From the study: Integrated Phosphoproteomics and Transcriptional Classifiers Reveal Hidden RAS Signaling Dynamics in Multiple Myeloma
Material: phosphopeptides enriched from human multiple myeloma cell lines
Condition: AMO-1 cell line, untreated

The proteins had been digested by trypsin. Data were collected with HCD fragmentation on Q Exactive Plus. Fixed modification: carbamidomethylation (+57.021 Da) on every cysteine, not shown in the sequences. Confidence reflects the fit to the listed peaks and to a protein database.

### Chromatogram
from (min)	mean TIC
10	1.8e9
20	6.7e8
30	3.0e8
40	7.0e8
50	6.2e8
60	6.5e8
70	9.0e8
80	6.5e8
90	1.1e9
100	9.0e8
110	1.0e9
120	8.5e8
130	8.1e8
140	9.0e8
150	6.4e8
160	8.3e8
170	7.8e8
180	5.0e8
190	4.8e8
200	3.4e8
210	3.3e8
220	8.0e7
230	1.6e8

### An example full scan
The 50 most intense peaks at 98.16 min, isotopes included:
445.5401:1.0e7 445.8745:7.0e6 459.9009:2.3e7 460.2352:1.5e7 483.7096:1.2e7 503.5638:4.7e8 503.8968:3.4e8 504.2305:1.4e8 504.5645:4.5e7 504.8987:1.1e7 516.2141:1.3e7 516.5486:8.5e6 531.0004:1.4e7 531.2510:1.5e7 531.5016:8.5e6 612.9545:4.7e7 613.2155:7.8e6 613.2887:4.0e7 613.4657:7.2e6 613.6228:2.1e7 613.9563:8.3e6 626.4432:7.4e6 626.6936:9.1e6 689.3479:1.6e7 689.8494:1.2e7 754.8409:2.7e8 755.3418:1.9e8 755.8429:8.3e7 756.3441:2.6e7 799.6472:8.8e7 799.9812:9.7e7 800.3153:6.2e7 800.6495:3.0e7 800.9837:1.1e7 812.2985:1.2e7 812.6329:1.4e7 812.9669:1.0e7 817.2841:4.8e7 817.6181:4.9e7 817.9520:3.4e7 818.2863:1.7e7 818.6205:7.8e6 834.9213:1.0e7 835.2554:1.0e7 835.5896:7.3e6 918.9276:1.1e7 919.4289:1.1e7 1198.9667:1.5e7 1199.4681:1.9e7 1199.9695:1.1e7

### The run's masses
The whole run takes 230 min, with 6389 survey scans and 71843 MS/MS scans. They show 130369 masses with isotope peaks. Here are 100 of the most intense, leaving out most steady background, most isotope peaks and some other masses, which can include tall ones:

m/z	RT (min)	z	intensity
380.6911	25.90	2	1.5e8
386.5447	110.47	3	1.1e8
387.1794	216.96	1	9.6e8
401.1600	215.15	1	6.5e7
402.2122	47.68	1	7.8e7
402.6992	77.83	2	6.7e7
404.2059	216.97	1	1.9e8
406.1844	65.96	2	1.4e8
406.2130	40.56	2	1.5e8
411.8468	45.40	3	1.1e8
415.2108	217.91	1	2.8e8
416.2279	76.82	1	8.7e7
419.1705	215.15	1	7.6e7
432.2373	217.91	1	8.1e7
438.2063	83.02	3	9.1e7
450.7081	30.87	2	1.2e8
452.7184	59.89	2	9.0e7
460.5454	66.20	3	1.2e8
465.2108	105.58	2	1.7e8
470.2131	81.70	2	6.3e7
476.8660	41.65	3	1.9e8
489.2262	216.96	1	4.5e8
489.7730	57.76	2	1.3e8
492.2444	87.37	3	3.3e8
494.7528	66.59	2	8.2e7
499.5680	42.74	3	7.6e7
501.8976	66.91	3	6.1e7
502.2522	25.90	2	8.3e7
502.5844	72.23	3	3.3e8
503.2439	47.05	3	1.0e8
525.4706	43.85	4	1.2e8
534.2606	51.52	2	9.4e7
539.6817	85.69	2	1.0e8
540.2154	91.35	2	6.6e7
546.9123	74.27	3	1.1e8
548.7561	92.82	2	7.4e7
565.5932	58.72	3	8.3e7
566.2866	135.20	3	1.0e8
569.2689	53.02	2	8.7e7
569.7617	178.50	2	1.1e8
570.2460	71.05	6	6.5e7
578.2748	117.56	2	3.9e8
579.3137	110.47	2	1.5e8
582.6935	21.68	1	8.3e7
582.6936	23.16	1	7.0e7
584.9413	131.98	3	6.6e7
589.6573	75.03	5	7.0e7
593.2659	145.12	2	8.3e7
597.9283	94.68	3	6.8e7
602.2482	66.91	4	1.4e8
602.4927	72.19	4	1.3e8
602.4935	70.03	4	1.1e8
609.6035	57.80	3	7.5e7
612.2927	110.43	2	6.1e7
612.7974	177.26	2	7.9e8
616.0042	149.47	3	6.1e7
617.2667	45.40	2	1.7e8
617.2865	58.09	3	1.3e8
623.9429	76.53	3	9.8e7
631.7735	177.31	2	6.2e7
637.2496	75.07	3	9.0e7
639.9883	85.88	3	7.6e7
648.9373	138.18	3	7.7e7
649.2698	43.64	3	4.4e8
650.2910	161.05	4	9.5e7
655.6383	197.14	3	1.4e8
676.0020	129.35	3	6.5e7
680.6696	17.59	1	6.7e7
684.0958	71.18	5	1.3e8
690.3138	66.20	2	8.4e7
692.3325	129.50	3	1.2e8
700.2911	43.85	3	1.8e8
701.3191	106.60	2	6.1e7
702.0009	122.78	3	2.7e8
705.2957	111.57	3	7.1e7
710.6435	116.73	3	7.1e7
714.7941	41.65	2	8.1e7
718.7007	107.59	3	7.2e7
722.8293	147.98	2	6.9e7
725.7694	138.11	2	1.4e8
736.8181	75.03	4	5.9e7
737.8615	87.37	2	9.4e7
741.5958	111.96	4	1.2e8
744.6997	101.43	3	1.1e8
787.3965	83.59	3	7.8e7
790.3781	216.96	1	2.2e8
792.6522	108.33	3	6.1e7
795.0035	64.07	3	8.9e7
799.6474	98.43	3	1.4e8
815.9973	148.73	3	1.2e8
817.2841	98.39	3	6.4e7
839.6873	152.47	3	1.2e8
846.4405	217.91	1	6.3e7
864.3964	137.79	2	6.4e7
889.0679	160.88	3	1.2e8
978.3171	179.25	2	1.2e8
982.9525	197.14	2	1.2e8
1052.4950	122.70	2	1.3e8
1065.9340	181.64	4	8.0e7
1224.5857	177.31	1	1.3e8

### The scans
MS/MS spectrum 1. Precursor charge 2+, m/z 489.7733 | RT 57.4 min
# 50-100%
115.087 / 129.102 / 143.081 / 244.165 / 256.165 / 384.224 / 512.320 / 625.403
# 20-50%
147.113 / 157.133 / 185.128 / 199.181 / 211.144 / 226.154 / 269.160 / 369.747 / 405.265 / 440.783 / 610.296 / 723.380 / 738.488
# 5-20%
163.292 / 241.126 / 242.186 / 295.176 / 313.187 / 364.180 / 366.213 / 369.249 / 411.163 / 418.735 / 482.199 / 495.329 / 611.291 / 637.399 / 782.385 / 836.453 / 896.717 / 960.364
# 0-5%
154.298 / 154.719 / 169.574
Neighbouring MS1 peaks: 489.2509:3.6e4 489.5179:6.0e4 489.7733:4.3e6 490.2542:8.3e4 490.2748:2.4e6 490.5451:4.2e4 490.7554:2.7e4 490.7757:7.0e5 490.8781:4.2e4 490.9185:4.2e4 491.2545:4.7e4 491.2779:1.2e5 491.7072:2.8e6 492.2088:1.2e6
Assignment: AALLKAS(ph)PK
Probability correct: 0.99
From: Large ribosomal subunit protein eL14 (RPL14, P50914)
Interpreted peaks:
m/z 244.165: y2
m/z 115.087: a2
m/z 256.165: b3
m/z 625.403: y6-H3PO4
m/z 384.224: y4-H3PO4
m/z 129.102: y1-H2O
m/z 143.081: b2
m/z 512.320: y5-H3PO4
m/z 610.296: y5
m/z 738.488: y7-H3PO4
m/z 440.783: precursor-H3PO4++
m/z 723.380: y6
m/z 369.747: y7-H3PO4++
m/z 226.154: y2-H2O
m/z 157.133: internal AL-CO
m/z 147.113: y1
m/z 185.128: internal AL
m/z 405.265: y8-H3PO4++
m/z 482.199: y4
m/z 369.249: b4
m/z 313.187: y3-H3PO4
m/z 418.735: y7++
m/z 637.399: b7-H3PO4
m/z 242.186: internal LK
m/z 411.163: y3

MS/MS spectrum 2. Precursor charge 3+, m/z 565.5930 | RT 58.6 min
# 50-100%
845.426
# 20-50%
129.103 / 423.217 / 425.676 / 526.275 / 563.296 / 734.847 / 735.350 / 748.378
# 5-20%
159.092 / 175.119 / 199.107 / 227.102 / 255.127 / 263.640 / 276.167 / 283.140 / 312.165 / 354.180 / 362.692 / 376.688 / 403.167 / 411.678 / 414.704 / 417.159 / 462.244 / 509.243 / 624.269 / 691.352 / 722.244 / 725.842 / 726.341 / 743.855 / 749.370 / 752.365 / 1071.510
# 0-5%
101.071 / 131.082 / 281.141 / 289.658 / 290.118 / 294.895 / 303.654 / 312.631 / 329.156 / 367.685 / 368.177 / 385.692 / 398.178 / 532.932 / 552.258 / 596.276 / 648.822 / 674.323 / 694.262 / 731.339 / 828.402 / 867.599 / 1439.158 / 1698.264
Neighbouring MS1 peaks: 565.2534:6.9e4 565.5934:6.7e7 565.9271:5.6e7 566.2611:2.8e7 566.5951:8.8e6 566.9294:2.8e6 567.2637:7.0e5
Assignment: KGDRS(ph)PEPGQTWTR
Probability correct: 0.99
From: Neuroblast differentiation-associated protein AHNAK (AHNAK, Q09666)
Interpreted peaks:
m/z 845.426: y7
m/z 748.378: y6
m/z 423.217: y7++
m/z 563.296: y4
m/z 735.350: y13-H3PO4++ isotope
m/z 425.676: b7++
m/z 734.847: y13-H3PO4++
m/z 526.275: b5-H3PO4
m/z 175.119: y1
m/z 691.352: y5
m/z 283.140: b3-H2O
m/z 462.244: y3
m/z 752.365: b7-H3PO4
m/z 376.688: b7-H3PO4++
m/z 417.159: b7-NH3++
m/z 276.167: y2
m/z 227.102: internal PE
m/z 199.107: internal PE-CO
m/z 312.165: b6-H3PO4++
m/z 414.704: y7-NH3++
m/z 263.640: b5-H3PO4++
m/z 159.092: imm. W
m/z 1071.510: y9
m/z 828.402: y7-NH3
m/z 731.339: y6-NH3
m/z 674.323: y5-NH3
m/z 101.071: imm. Q
m/z 532.932: precursor-H3PO4+++
m/z 312.631: b5++
m/z 648.822: y11-H3PO4++
m/z 329.156: internal GDR

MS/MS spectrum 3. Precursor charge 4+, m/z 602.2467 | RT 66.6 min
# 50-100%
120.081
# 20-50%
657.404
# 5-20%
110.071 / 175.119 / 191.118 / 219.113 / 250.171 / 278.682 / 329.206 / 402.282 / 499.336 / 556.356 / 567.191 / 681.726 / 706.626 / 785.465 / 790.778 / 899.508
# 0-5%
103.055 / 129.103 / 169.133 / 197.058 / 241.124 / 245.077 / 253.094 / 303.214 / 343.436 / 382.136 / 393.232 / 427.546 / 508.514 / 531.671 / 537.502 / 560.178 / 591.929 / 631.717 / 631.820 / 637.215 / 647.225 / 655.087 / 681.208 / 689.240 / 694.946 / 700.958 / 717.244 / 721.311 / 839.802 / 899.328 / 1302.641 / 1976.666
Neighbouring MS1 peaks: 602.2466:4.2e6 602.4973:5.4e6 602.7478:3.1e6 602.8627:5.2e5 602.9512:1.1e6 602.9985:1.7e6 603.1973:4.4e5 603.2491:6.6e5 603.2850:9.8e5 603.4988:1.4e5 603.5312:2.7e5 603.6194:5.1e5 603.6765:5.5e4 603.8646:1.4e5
Assignment: FAS(ph)DDEHDEHDENGATGPVKR
Probability correct: 0.99
From: Lupus La protein (SSB, P05455)
Interpreted peaks:
m/z 120.081: imm. F
m/z 657.404: y6
m/z 556.356: y5
m/z 191.118: a2
m/z 250.171: y4++
m/z 175.119: y1
m/z 499.336: y4
m/z 110.071: imm. H
m/z 278.682: y5++
m/z 899.508: y9
m/z 790.778: b14-H3PO4++
m/z 329.206: y6++
m/z 785.465: y8
m/z 402.282: y3
m/z 219.113: b2
m/z 303.214: y2
m/z 245.077: internal DE
m/z 560.178: b14+++
m/z 253.094: internal HD
m/z 631.820: y12-H2O++
m/z 393.232: y8++
m/z 427.546: y12+++
m/z 382.136: internal DEH
m/z 647.225: b6-H3PO4

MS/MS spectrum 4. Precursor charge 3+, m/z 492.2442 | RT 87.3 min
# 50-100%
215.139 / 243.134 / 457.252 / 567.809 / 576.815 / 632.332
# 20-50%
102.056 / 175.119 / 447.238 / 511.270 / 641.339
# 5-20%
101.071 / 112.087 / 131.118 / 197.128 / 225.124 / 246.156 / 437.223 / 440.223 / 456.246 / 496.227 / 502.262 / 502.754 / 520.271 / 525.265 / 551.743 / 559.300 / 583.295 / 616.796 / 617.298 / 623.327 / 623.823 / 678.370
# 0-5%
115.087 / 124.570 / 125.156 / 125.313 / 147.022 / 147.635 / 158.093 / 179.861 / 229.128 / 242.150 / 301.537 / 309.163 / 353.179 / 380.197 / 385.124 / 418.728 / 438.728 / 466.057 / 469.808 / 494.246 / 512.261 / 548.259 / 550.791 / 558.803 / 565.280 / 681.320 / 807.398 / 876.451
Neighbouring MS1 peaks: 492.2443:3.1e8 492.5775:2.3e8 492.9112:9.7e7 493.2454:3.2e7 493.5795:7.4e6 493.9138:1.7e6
Assignment: LELQGPRGS(ph)PNAR
Probability correct: 0.99
From: Nucleolin (NCL, P19338)
Interpreted peaks:
m/z 215.139: a2
m/z 567.809: y11-H3PO4++
m/z 457.252: y4
m/z 243.134: b2
m/z 632.332: y12-H3PO4++
m/z 447.238: y9-H3PO4++
m/z 511.270: y10-H3PO4++
m/z 175.119: y1
m/z 102.056: imm. E
m/z 617.298: y11++ isotope
m/z 496.227: y9++
m/z 616.796: y11++
m/z 246.156: y2
m/z 583.295: y6-H3PO4
m/z 225.124: b2-H2O
m/z 112.087: imm. R-NH3
m/z 551.743: y10-NH3++
m/z 440.223: y4-NH3
m/z 101.071: imm. Q
m/z 681.320: y12++
m/z 158.093: y1-NH3
m/z 418.728: y8-H3PO4++
m/z 242.150: internal LQ
m/z 229.128: y4++

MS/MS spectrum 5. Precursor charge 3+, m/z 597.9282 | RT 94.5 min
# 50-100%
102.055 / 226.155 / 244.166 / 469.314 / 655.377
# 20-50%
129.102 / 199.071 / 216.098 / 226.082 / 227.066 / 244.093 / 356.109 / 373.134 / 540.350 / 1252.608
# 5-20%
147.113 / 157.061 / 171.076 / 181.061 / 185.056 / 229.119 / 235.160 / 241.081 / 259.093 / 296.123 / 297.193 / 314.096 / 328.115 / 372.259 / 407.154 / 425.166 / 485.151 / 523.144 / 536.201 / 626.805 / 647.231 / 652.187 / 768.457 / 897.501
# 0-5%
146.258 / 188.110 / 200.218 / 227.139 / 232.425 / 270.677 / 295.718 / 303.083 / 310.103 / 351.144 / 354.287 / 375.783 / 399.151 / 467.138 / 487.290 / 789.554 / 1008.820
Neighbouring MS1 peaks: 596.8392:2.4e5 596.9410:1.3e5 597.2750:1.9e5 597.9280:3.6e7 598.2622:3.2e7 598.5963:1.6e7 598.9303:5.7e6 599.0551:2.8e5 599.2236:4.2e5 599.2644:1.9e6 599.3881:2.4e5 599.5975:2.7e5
Assignment: NEEPS(ph)EEEIDAPKPK
Probability correct: 0.99
From: Nucleolar RNA helicase 2 (DDX21, Q9NR30)
Interpreted peaks:
m/z 226.155: y2-H2O
m/z 244.166: y2
m/z 655.377: y6
m/z 469.314: y4
m/z 102.055: imm. E
m/z 244.093: b2
m/z 540.350: y5
m/z 216.098: a2
m/z 129.102: y1-H2O
m/z 356.109: b3-NH3
m/z 227.066: b2-NH3
m/z 226.082: b2-H2O
m/z 373.134: b3
m/z 768.457: y7
m/z 235.160: y4++
m/z 897.501: y8
m/z 241.081: internal EE-H2O
m/z 229.119: internal ID
m/z 372.259: y3
m/z 297.193: internal APK
m/z 259.093: internal EE
m/z 652.187: internal PS(ph)EEE
m/z 147.113: y1
m/z 523.144: internal EEPS(ph)
m/z 227.139: y2-NH3
m/z 270.677: y5++

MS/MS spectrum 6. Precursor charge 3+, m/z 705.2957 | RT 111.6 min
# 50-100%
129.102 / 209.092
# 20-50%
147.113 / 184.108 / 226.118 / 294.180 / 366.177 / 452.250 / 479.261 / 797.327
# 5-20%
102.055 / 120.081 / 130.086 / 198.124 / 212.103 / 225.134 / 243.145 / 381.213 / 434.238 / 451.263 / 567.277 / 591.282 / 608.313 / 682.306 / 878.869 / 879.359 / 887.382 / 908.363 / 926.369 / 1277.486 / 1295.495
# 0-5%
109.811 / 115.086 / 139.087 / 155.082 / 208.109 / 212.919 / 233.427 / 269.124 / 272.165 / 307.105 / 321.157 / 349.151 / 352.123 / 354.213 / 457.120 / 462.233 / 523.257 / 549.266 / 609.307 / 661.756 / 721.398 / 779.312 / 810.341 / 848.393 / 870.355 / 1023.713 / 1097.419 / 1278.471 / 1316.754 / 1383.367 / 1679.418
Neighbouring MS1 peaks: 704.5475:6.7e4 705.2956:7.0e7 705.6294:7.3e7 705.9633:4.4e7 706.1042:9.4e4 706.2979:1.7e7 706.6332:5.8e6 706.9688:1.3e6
Assignment: NKPGPNIES(ph)GNEDDDASFK
Probability correct: 0.99
From: Eukaryotic translation initiation factor 5B (EIF5B, O60841)
Interpreted peaks:
m/z 129.102: y1-H2O
m/z 226.118: b2-NH3
m/z 184.108: internal PN-CO
m/z 452.250: y4
m/z 294.180: y2
m/z 797.327: y7
m/z 147.113: y1
m/z 479.261: internal PGPNI
m/z 366.177: internal PGPN
m/z 682.306: y6
m/z 381.213: y3
m/z 243.145: b2
m/z 887.382: y17-H3PO4++
m/z 608.313: b6
m/z 567.277: y5
m/z 926.369: y8
m/z 225.134: b2-H2O
m/z 212.103: internal PN
m/z 130.086: y1-NH3
m/z 120.081: imm. F
m/z 102.055: imm. E
m/z 434.238: y4-H2O
m/z 1295.495: y12-H3PO4
m/z 908.363: y8-H2O
m/z 591.282: b6-NH3
m/z 721.398: b7
m/z 810.341: y15-H3PO4++
m/z 155.082: internal PG
m/z 779.312: y7-H2O
m/z 269.124: internal GPN
m/z 549.266: y5-H2O

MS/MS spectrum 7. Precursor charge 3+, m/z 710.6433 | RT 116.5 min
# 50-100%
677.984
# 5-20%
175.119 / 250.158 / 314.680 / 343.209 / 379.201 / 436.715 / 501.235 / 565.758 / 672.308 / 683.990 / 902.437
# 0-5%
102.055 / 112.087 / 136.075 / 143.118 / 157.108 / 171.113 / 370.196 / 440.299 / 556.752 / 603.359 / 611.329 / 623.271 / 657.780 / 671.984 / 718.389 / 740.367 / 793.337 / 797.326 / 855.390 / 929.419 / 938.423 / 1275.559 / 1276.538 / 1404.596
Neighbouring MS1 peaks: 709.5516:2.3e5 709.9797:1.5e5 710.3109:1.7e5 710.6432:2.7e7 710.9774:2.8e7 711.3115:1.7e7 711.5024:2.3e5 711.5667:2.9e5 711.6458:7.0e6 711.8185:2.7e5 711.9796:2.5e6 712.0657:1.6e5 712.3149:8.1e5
Assignment: RGLLYDS(ph)DEEDEERPAR
Probability correct: 0.99
From: DNA replication licensing factor MCM2 (MCM2, P49736)
Interpreted peaks:
m/z 677.984: precursor-H3PO4+++
m/z 379.201: y6++
m/z 565.758: y9++
m/z 314.680: y5++
m/z 175.119: y1
m/z 250.158: y4++
m/z 902.437: b8-H3PO4
m/z 343.209: y3
m/z 436.715: y7++
m/z 501.235: y8++
m/z 938.423: y16-H3PO4++
m/z 657.780: y11-H3PO4++
m/z 1275.559: b11-H3PO4
m/z 718.389: b6
m/z 157.108: y1-H2O
m/z 143.118: internal GL-CO
m/z 929.419: b16-H3PO4++
m/z 370.196: y6-H2O++
m/z 440.299: b4
m/z 855.390: y7-NH3
m/z 102.055: imm. E
m/z 136.075: imm. Y
m/z 603.359: b5
m/z 623.271: y10++
m/z 556.752: y9-H2O++
m/z 740.367: y6-NH3
m/z 112.087: imm. R-NH3
m/z 171.113: internal GL
m/z 611.329: y5-NH3
m/z 1404.596: b12-H3PO4

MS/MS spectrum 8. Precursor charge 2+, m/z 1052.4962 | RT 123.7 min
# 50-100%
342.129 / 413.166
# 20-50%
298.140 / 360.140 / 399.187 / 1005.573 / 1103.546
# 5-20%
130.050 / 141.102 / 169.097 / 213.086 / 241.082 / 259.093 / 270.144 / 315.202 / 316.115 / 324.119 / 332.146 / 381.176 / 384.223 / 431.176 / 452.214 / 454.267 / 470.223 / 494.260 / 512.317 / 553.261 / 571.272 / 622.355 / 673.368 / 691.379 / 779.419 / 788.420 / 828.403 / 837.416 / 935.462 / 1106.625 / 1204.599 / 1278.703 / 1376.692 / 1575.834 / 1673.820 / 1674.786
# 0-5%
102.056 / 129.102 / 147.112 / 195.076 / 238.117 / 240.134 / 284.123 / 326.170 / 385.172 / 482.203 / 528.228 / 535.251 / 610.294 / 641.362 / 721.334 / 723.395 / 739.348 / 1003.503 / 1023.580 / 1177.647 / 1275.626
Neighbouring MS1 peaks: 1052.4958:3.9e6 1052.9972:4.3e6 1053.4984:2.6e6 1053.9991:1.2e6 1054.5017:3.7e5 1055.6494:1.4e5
Assignment: (ac)-SETAPAETATPAPVEKS(ph)PAK
Probability correct: 0.99
From: Histone H1.5 (H1-5, P16401)
Interpreted peaks:
m/z 342.129: b3-H2O
m/z 413.166: b4-H2O
m/z 298.140: internal PAE
m/z 1103.546: y10
m/z 1005.573: y10-H3PO4
m/z 360.140: b3
m/z 399.187: internal ETAP
m/z 431.176: b4
m/z 315.202: y3
m/z 384.223: y4-H3PO4
m/z 788.420: y16-H3PO4++
m/z 169.097: internal AP
m/z 571.272: internal PAETAT
m/z 241.082: b2-H2O
m/z 622.355: internal PAPVEK
m/z 1575.834: y16-H3PO4
m/z 470.223: internal PAETA
m/z 935.462: y8
m/z 837.416: y16++
m/z 1673.820: y16
m/z 454.267: internal PVEK
m/z 259.093: b2
m/z 130.050: b1
m/z 141.102: internal AP-CO
m/z 828.403: y16-H2O++
m/z 1204.599: y11
m/z 1278.703: y13-H3PO4
m/z 1106.625: y11-H3PO4
m/z 332.146: a3
m/z 270.144: internal TAP
m/z 1376.692: y13
m/z 494.260: internal PAPVE
m/z 512.317: y5-H3PO4
m/z 1177.647: y12-H3PO4
m/z 610.294: y5
m/z 1003.503: precursor-H3PO4++
m/z 147.112: y1
m/z 482.203: y4
m/z 326.170: internal PVE
m/z 721.334: y6-H2O
m/z 129.102: y1-H2O
m/z 739.348: y6
m/z 240.134: internal APA
m/z 528.228: b5
m/z 641.362: y6-H3PO4
m/z 102.056: a1
m/z 1275.626: y12

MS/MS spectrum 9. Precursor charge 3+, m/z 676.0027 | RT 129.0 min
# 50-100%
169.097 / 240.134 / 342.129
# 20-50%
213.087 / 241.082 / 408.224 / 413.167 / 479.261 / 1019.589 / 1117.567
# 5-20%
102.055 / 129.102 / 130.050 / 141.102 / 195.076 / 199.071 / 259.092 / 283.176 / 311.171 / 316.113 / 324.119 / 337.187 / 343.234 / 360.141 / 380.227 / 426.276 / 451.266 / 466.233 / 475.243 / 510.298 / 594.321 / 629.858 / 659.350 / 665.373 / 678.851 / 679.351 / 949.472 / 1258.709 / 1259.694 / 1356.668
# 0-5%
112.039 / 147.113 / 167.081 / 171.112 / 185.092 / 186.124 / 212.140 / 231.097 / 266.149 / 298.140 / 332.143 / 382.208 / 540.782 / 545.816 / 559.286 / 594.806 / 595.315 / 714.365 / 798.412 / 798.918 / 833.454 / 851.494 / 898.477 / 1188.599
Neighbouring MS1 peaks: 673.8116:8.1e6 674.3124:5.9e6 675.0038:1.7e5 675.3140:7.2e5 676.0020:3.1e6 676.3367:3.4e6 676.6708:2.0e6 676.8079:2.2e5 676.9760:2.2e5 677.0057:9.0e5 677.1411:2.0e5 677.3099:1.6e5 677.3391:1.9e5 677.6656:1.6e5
Assignment: (ac)-SETAPAAPAAPAPAEKT(ph)PVK
Probability correct: 0.99
From: Histone H1.4 (H1-4, P10412)
Interpreted peaks:
m/z 342.129: b3-H2O
m/z 240.134: internal APA
m/z 169.097: internal AP
m/z 413.167: b4-H2O
m/z 241.082: b2-H2O
m/z 479.261: internal PAAPAA
m/z 1117.567: y10
m/z 1019.589: y10-H3PO4
m/z 408.224: internal PAAPA
m/z 426.276: y4-H3PO4
m/z 130.050: b1
m/z 141.102: internal AP-CO
m/z 360.141: b3
m/z 311.171: internal APAA
m/z 102.055: a1
m/z 594.321: internal PAPAEK
m/z 949.472: y8
m/z 337.187: internal PAAP
m/z 629.858: y13-H3PO4++
m/z 679.351: y13++ isotope
m/z 343.234: y3
m/z 259.092: b2
m/z 129.102: y1-H2O
m/z 678.851: y13++
m/z 1258.709: y13-H3PO4
m/z 665.373: y14-H3PO4++
m/z 475.243: y8++
m/z 466.233: y8-H2O++
m/z 510.298: y10-H3PO4++
m/z 559.286: y10++
m/z 147.113: y1
m/z 851.494: y8-H3PO4
m/z 545.816: y11-H3PO4++
m/z 714.365: y14++
m/z 798.918: y16++ isotope
m/z 266.149: internal PAP
m/z 798.412: y16++
m/z 231.097: a2
m/z 594.806: y11++
m/z 298.140: internal PAE
m/z 332.143: a3
m/z 1188.599: y11

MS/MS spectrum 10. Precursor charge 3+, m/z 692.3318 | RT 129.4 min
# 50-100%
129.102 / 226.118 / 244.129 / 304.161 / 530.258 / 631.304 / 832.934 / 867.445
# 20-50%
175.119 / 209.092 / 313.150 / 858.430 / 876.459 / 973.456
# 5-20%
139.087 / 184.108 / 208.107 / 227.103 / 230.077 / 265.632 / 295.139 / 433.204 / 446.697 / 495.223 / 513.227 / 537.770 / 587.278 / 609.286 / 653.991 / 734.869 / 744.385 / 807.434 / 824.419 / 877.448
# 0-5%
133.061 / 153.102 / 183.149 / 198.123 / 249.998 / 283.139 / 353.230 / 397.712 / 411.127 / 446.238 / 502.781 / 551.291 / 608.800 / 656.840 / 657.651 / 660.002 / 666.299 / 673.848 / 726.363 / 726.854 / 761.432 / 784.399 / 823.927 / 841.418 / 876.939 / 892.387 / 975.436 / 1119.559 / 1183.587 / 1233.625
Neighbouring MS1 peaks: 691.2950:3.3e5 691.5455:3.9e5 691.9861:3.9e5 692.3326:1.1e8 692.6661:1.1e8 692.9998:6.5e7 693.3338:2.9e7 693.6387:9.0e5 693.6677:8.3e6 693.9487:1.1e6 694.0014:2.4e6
Assignment: DKS(ph)PVREPIDNLTPEER
Probability correct: 0.99
From: RNA-binding protein 39 (RBM39, Q14498)
Interpreted peaks:
m/z 867.445: y15-H3PO4++
m/z 530.258: y4
m/z 226.118: b2-H2O
m/z 832.934: y14++
m/z 244.129: b2
m/z 631.304: y5
m/z 304.161: y2
m/z 858.430: y7
m/z 175.119: y1
m/z 973.456: y8
m/z 313.150: b3-H3PO4
m/z 227.103: b2-NH3
m/z 744.385: y6
m/z 265.632: y4++
m/z 824.419: y14-NH3++
m/z 513.227: y4-NH3
m/z 734.869: y12++
m/z 495.223: b8++
m/z 433.204: y3
m/z 609.286: b10++
m/z 446.697: b7++
m/z 653.991: y16+++
m/z 230.077: internal DN
m/z 397.712: b7-H3PO4++
m/z 666.299: b11++
m/z 892.387: b7
m/z 823.927: y14-H2O++
m/z 1183.587: y10
m/z 1233.625: b11-H3PO4
m/z 502.781: b9-H3PO4++
m/z 726.363: y12-NH3++
m/z 673.848: b12-H3PO4++
m/z 446.238: b8-H3PO4++
m/z 353.230: internal PVR
m/z 784.399: y13++
m/z 411.127: b3

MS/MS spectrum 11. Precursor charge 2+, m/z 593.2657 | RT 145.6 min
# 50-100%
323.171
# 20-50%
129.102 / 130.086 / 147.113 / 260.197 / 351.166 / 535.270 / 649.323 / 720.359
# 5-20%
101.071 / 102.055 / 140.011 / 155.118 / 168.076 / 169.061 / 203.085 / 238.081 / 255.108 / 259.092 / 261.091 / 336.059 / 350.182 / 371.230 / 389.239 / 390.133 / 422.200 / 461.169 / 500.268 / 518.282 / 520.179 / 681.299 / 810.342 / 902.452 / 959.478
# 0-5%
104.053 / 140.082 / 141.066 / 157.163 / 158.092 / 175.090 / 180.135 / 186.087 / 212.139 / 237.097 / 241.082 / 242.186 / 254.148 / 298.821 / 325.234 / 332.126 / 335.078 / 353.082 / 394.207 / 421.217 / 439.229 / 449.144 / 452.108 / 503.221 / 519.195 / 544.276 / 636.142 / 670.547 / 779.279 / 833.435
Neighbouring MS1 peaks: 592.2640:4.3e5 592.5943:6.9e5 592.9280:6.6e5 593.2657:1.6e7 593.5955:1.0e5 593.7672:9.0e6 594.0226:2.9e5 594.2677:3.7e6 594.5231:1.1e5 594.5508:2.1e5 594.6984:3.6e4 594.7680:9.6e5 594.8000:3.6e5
Assignment: QGS(ph)LAMEELK
Probability correct: 0.99
From: Leukosialin (SPN, P16150)
Interpreted peaks:
m/z 720.359: y6
m/z 649.323: y5
m/z 260.197: y2
m/z 147.113: y1
m/z 129.102: y1-H2O
m/z 130.086: y1-NH3
m/z 518.282: y4
m/z 390.133: internal MEE
m/z 371.230: y3-H2O
m/z 259.092: internal EE
m/z 389.239: y3
m/z 168.076: b2-H2O
m/z 169.061: b2-NH3
m/z 102.055: imm. E
m/z 461.169: internal AMEE
m/z 336.059: b3-NH3
m/z 255.108: b3-H3PO4
m/z 959.478: y9-H3PO4
m/z 261.091: internal ME
m/z 500.268: y4-H2O
m/z 101.071: a1
m/z 520.179: b5-NH3
m/z 203.085: internal AM
m/z 242.186: y2-H2O
m/z 833.435: y7
m/z 175.090: internal AM-CO
m/z 186.087: b2
m/z 779.279: b7-H2O
m/z 449.144: b4-NH3
m/z 519.195: b5-H2O
m/z 332.126: internal AME
m/z 544.276: precursor-H3PO4++
m/z 158.092: a2
m/z 104.053: imm. M
m/z 439.229: b5-H3PO4
m/z 335.078: b3-H2O
m/z 353.082: b3
m/z 241.082: internal EE-H2O

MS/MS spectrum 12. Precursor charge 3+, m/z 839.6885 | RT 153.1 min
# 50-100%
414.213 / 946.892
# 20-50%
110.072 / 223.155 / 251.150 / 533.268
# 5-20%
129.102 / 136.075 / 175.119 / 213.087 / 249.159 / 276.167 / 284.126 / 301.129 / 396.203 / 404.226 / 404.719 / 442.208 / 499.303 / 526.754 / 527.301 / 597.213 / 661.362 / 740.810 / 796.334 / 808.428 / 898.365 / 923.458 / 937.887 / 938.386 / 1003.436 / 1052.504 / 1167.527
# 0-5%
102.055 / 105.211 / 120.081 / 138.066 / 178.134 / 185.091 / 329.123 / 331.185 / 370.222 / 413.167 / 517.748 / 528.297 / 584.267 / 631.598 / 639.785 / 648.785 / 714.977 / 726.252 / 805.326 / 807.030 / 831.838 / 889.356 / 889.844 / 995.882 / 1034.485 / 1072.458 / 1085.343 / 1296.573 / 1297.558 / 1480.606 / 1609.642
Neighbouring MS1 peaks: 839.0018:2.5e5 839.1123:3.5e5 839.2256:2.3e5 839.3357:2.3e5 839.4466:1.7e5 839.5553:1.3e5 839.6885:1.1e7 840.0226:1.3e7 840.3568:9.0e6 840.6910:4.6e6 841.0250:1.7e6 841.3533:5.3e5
Assignment: IYHLPDAES(ph)DEDEDFKEQTR
Probability correct: 0.99
From: Septin-2 (SEPTIN2, Q15019)
Interpreted peaks:
m/z 414.213: b3
m/z 946.892: y16-H3PO4++
m/z 110.072: imm. H
m/z 251.150: internal HL
m/z 223.155: internal HL-CO
m/z 533.268: y4
m/z 808.428: y6
m/z 527.301: b4
m/z 661.362: y5
m/z 404.226: y3
m/z 301.129: internal YH
m/z 213.087: internal PD
m/z 1003.436: y17-H3PO4++
m/z 396.203: b3-H2O
m/z 284.126: internal PDA
m/z 249.159: a2
m/z 404.719: y6++
m/z 175.119: y1
m/z 276.167: y2
m/z 1052.504: y8
m/z 136.075: imm. Y
m/z 898.365: y15-H3PO4++
m/z 923.458: y7
m/z 1167.527: y9
m/z 499.303: a4
m/z 740.810: y12-H3PO4++
m/z 526.754: y8++
m/z 648.785: y10++
m/z 120.081: imm. F
m/z 1296.573: y10
m/z 807.030: precursor-H3PO4+++
m/z 413.167: internal PDAE
m/z 995.882: y16++
m/z 185.091: internal PD-CO
m/z 517.748: y8-H2O++
m/z 1480.606: y12-H3PO4
m/z 584.267: y9++
m/z 102.055: imm. E
m/z 889.844: y14++
m/z 1034.485: y8-H2O
m/z 331.185: y5++
m/z 1072.458: b18-H3PO4++
m/z 639.785: y10-H2O++

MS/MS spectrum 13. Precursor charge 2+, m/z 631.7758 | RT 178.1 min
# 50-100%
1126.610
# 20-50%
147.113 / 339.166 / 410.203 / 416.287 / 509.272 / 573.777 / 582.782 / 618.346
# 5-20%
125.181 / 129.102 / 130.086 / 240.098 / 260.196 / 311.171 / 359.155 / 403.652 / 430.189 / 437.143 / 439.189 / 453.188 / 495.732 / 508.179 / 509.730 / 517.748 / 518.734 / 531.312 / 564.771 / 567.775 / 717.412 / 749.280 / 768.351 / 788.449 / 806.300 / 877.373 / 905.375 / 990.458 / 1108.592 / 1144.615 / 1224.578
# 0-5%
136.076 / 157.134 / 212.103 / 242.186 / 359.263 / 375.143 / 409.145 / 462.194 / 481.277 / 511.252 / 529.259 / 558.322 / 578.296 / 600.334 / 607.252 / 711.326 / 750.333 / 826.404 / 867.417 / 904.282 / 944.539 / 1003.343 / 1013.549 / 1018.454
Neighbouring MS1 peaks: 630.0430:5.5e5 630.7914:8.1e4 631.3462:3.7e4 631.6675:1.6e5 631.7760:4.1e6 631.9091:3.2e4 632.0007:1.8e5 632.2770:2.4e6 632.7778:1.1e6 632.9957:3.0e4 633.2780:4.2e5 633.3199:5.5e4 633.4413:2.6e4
Assignment: AS(ph)GVAVS(ph)DGVIK
Probability correct: 0.99
From: Cofilin-1 (CFL1, P23528)
Interpreted peaks:
m/z 416.287: y4
m/z 582.782: precursor-H3PO4++
m/z 147.113: y1
m/z 129.102: y1-H2O
m/z 260.196: y2
m/z 905.375: b10-H3PO4
m/z 130.086: y1-NH3
m/z 806.300: b9-H3PO4
m/z 531.312: y5
m/z 749.280: b8-H3PO4
m/z 359.263: y3
m/z 242.186: y2-H2O
m/z 1003.343: b10
m/z 904.282: b9
m/z 1018.454: b11-H3PO4
m/z 600.334: y6-H3PO4

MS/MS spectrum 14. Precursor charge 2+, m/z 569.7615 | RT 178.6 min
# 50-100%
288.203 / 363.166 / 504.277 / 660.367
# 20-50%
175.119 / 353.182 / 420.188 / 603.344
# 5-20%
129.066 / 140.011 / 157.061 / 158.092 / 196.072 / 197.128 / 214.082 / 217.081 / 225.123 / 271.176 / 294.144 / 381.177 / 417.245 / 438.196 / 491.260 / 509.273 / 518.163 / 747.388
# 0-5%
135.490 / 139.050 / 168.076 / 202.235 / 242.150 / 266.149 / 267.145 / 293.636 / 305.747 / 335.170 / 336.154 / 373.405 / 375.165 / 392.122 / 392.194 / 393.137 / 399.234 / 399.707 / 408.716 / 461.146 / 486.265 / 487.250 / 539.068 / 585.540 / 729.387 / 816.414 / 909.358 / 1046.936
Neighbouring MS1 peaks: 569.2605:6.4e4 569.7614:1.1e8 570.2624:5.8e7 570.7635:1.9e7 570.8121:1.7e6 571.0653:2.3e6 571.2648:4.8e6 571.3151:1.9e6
Assignment: (pyro)-QLS(ph)SGVSEIR
Probability correct: 0.99
From: Heat shock protein beta-1 (HSPB1, P04792)
Interpreted peaks:
m/z 504.277: y4
m/z 288.203: y2
m/z 660.367: y6
m/z 603.344: y5
m/z 175.119: y1
m/z 197.128: a2
m/z 225.123: b2
m/z 381.177: b4-H3PO4
m/z 417.245: y3
m/z 438.196: b5-H3PO4
m/z 271.176: y2-NH3
m/z 294.144: b3-H3PO4
m/z 518.163: b5-H2O
m/z 158.092: y1-NH3
m/z 217.081: internal SE
m/z 408.716: y8-H3PO4++
m/z 392.122: b3
m/z 487.250: y4-NH3
m/z 816.414: y8-H3PO4
m/z 399.234: y3-H2O
m/z 729.387: y7-H2O
m/z 486.265: y4-H2O
m/z 461.146: b4-H2O

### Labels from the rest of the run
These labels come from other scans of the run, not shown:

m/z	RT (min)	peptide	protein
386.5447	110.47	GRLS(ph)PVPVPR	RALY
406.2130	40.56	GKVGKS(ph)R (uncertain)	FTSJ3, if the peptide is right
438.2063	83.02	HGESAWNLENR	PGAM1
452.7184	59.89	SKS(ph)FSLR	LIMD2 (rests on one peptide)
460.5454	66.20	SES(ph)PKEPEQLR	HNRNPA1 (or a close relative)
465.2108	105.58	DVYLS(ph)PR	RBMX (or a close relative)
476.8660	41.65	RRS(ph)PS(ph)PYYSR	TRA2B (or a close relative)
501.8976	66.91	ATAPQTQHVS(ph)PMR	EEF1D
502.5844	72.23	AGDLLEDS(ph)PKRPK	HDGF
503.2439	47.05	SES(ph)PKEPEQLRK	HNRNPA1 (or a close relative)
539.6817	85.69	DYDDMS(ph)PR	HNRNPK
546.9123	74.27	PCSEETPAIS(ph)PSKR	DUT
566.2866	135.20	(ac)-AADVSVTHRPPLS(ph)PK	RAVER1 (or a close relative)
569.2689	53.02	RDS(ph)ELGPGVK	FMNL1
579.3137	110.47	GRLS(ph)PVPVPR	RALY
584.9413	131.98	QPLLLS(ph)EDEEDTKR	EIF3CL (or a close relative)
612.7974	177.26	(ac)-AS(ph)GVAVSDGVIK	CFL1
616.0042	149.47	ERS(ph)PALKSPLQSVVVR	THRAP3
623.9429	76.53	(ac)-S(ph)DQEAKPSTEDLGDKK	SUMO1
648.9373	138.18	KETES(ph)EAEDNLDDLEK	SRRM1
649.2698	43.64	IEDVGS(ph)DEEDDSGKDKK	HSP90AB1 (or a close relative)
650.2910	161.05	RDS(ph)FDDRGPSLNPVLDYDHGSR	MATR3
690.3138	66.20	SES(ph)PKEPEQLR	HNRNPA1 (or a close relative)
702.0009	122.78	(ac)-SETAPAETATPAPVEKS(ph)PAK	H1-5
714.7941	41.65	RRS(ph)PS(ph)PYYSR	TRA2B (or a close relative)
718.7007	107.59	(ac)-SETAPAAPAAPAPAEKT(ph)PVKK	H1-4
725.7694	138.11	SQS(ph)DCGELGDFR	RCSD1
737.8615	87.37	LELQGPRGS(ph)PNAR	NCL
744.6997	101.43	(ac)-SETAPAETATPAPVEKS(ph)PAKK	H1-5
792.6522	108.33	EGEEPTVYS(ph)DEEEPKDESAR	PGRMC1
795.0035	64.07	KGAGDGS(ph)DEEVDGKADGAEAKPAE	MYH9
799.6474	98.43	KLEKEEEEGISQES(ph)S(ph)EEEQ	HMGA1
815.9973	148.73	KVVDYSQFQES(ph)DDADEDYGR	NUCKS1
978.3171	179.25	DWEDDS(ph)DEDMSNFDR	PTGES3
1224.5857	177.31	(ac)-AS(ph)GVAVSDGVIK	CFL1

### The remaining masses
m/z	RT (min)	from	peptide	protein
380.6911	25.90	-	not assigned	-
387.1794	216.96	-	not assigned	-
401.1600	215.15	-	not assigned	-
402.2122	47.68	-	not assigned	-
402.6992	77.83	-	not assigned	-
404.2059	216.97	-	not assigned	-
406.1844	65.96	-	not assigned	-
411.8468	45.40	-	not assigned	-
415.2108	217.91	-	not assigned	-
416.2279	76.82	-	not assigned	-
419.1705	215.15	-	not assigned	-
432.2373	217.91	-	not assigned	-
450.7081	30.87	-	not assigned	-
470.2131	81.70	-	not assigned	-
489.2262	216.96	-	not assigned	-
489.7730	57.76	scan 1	AALLKAS(ph)PK	RPL14
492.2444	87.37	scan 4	LELQGPRGS(ph)PNAR	NCL
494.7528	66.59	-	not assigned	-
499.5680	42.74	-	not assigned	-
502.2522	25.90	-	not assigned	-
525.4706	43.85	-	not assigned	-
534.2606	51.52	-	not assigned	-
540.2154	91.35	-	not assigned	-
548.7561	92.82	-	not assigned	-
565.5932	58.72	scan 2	KGDRS(ph)PEPGQTWTR	AHNAK
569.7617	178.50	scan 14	(pyro)-QLS(ph)SGVSEIR	HSPB1
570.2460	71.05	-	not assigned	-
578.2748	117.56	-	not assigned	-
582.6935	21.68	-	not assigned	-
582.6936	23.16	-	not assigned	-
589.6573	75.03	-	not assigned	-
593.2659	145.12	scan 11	QGS(ph)LAMEELK	SPN
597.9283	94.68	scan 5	NEEPS(ph)EEEIDAPKPK	DDX21
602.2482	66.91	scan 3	FAS(ph)DDEHDEHDENGATGPVKR	SSB
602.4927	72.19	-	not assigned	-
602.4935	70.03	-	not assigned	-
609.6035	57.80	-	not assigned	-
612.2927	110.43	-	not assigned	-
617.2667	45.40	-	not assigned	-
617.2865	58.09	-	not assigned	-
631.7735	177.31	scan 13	AS(ph)GVAVS(ph)DGVIK	CFL1
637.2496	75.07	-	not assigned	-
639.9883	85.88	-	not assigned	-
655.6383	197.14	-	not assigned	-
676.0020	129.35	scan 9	(ac)-SETAPAAPAAPAPAEKT(ph)PVK	H1-4
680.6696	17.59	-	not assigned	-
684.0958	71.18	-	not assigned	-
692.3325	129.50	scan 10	DKS(ph)PVREPIDNLTPEER	RBM39
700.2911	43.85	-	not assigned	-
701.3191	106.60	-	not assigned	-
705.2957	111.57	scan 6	NKPGPNIES(ph)GNEDDDASFK	EIF5B
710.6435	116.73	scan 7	RGLLYDS(ph)DEEDEERPAR	MCM2
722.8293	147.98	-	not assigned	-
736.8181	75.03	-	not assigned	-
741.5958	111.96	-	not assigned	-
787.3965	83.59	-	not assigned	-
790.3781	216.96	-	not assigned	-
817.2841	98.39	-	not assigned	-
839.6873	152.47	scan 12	IYHLPDAES(ph)DEDEDFKEQTR	SEPTIN2
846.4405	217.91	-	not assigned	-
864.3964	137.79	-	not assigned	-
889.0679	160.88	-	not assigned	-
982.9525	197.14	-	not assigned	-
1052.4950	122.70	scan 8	(ac)-SETAPAETATPAPVEKS(ph)PAK	H1-5
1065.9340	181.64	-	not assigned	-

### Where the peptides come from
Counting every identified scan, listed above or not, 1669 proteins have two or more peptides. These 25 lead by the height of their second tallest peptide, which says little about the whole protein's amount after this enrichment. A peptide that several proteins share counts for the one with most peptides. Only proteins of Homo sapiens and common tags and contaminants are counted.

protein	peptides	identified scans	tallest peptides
Calnexin (CANX, P27824)	12	149	6.0e8 1.6e8 1.8e7
Histone H1.5 (H1-5, P16401)	7	104	2.7e8 1.1e8 5.5e6
Heterogeneous nuclear ribonucleoprotein A1 (HNRNPA1, P09651)	10	94	1.2e8 1.0e8 4.6e6
Neuroblast differentiation-associated protein AHNAK (AHNAK, Q09666)	66	292	8.3e7 7.7e7 2.4e7
DNA replication licensing factor MCM2 (MCM2, P49736)	13	82	1.7e8 7.1e7 2.3e7
Transformer-2 protein homolog beta (TRA2B, P62995)	11	96	1.9e8 6.5e7 1.1e7
Histone H1.4 (H1-4, P10412)	11	76	7.2e7 6.5e7 7.8e6
Nucleolin (NCL, P19338)	39	117	3.3e8 5.4e7 3.3e7
Serine/arginine repetitive matrix protein 1 (SRRM1, Q8IYB3)	43	422	7.7e7 5.3e7 4.0e7
Nuclear ubiquitous casein and cyclin-dependent kinase substrate 1 (NUCKS1, Q9H1E3)	18	182	1.2e8 5.2e7 3.3e7
Hepatoma-derived growth factor (HDGF, P51858)	12	92	3.3e8 5.1e7 3.0e7
CapZ-interacting protein (RCSD1, Q6JBY9)	22	169	1.4e8 4.7e7 3.7e7
Bcl-2-associated transcription factor 1 (BCLAF1, Q9NYF8)	37	178	5.7e7 4.5e7 4.0e7
Heat shock protein HSP 90-beta (HSP90AB1, P08238)	30	103	4.4e8 4.4e7 3.4e6
Heterogeneous nuclear ribonucleoprotein K (HNRNPK, P61978)	17	64	1.0e8 3.2e7 1.5e7
Serine/arginine repetitive matrix protein 2 (SRRM2, Q9UQ35)	92	468	3.4e7 3.0e7 2.9e7
Histone H4 (H4C1, P62805)	11	70	3.6e7 3.0e7 1.8e7
Transcription intermediary factor 1-beta (TRIM28, Q13263)	11	65	1.2e8 3.0e7 1.7e6
FACT complex subunit SSRP1 (SSRP1, Q08945)	5	24	3.2e7 3.0e7 4.7e5
Membrane-associated progesterone receptor component 1 (PGRMC1, O00264)	4	22	6.1e7 2.9e7 3.2e6
Nucleolar RNA helicase 2 (DDX21, Q9NR30)	14	70	6.8e7 2.8e7 5.3e6
Leukosialin (SPN, P16150)	6	34	8.3e7 2.8e7 4.6e6
Treacle protein (TCOF1, Q13428)	24	91	3.0e7 2.6e7 2.0e7
Eukaryotic translation initiation factor 5B (EIF5B, O60841)	11	57	7.1e7 2.6e7 2.2e7
Heat shock protein HSP 90-alpha (HSP90AA1, P07900)	12	28	4.8e7 2.6e7 1.7e7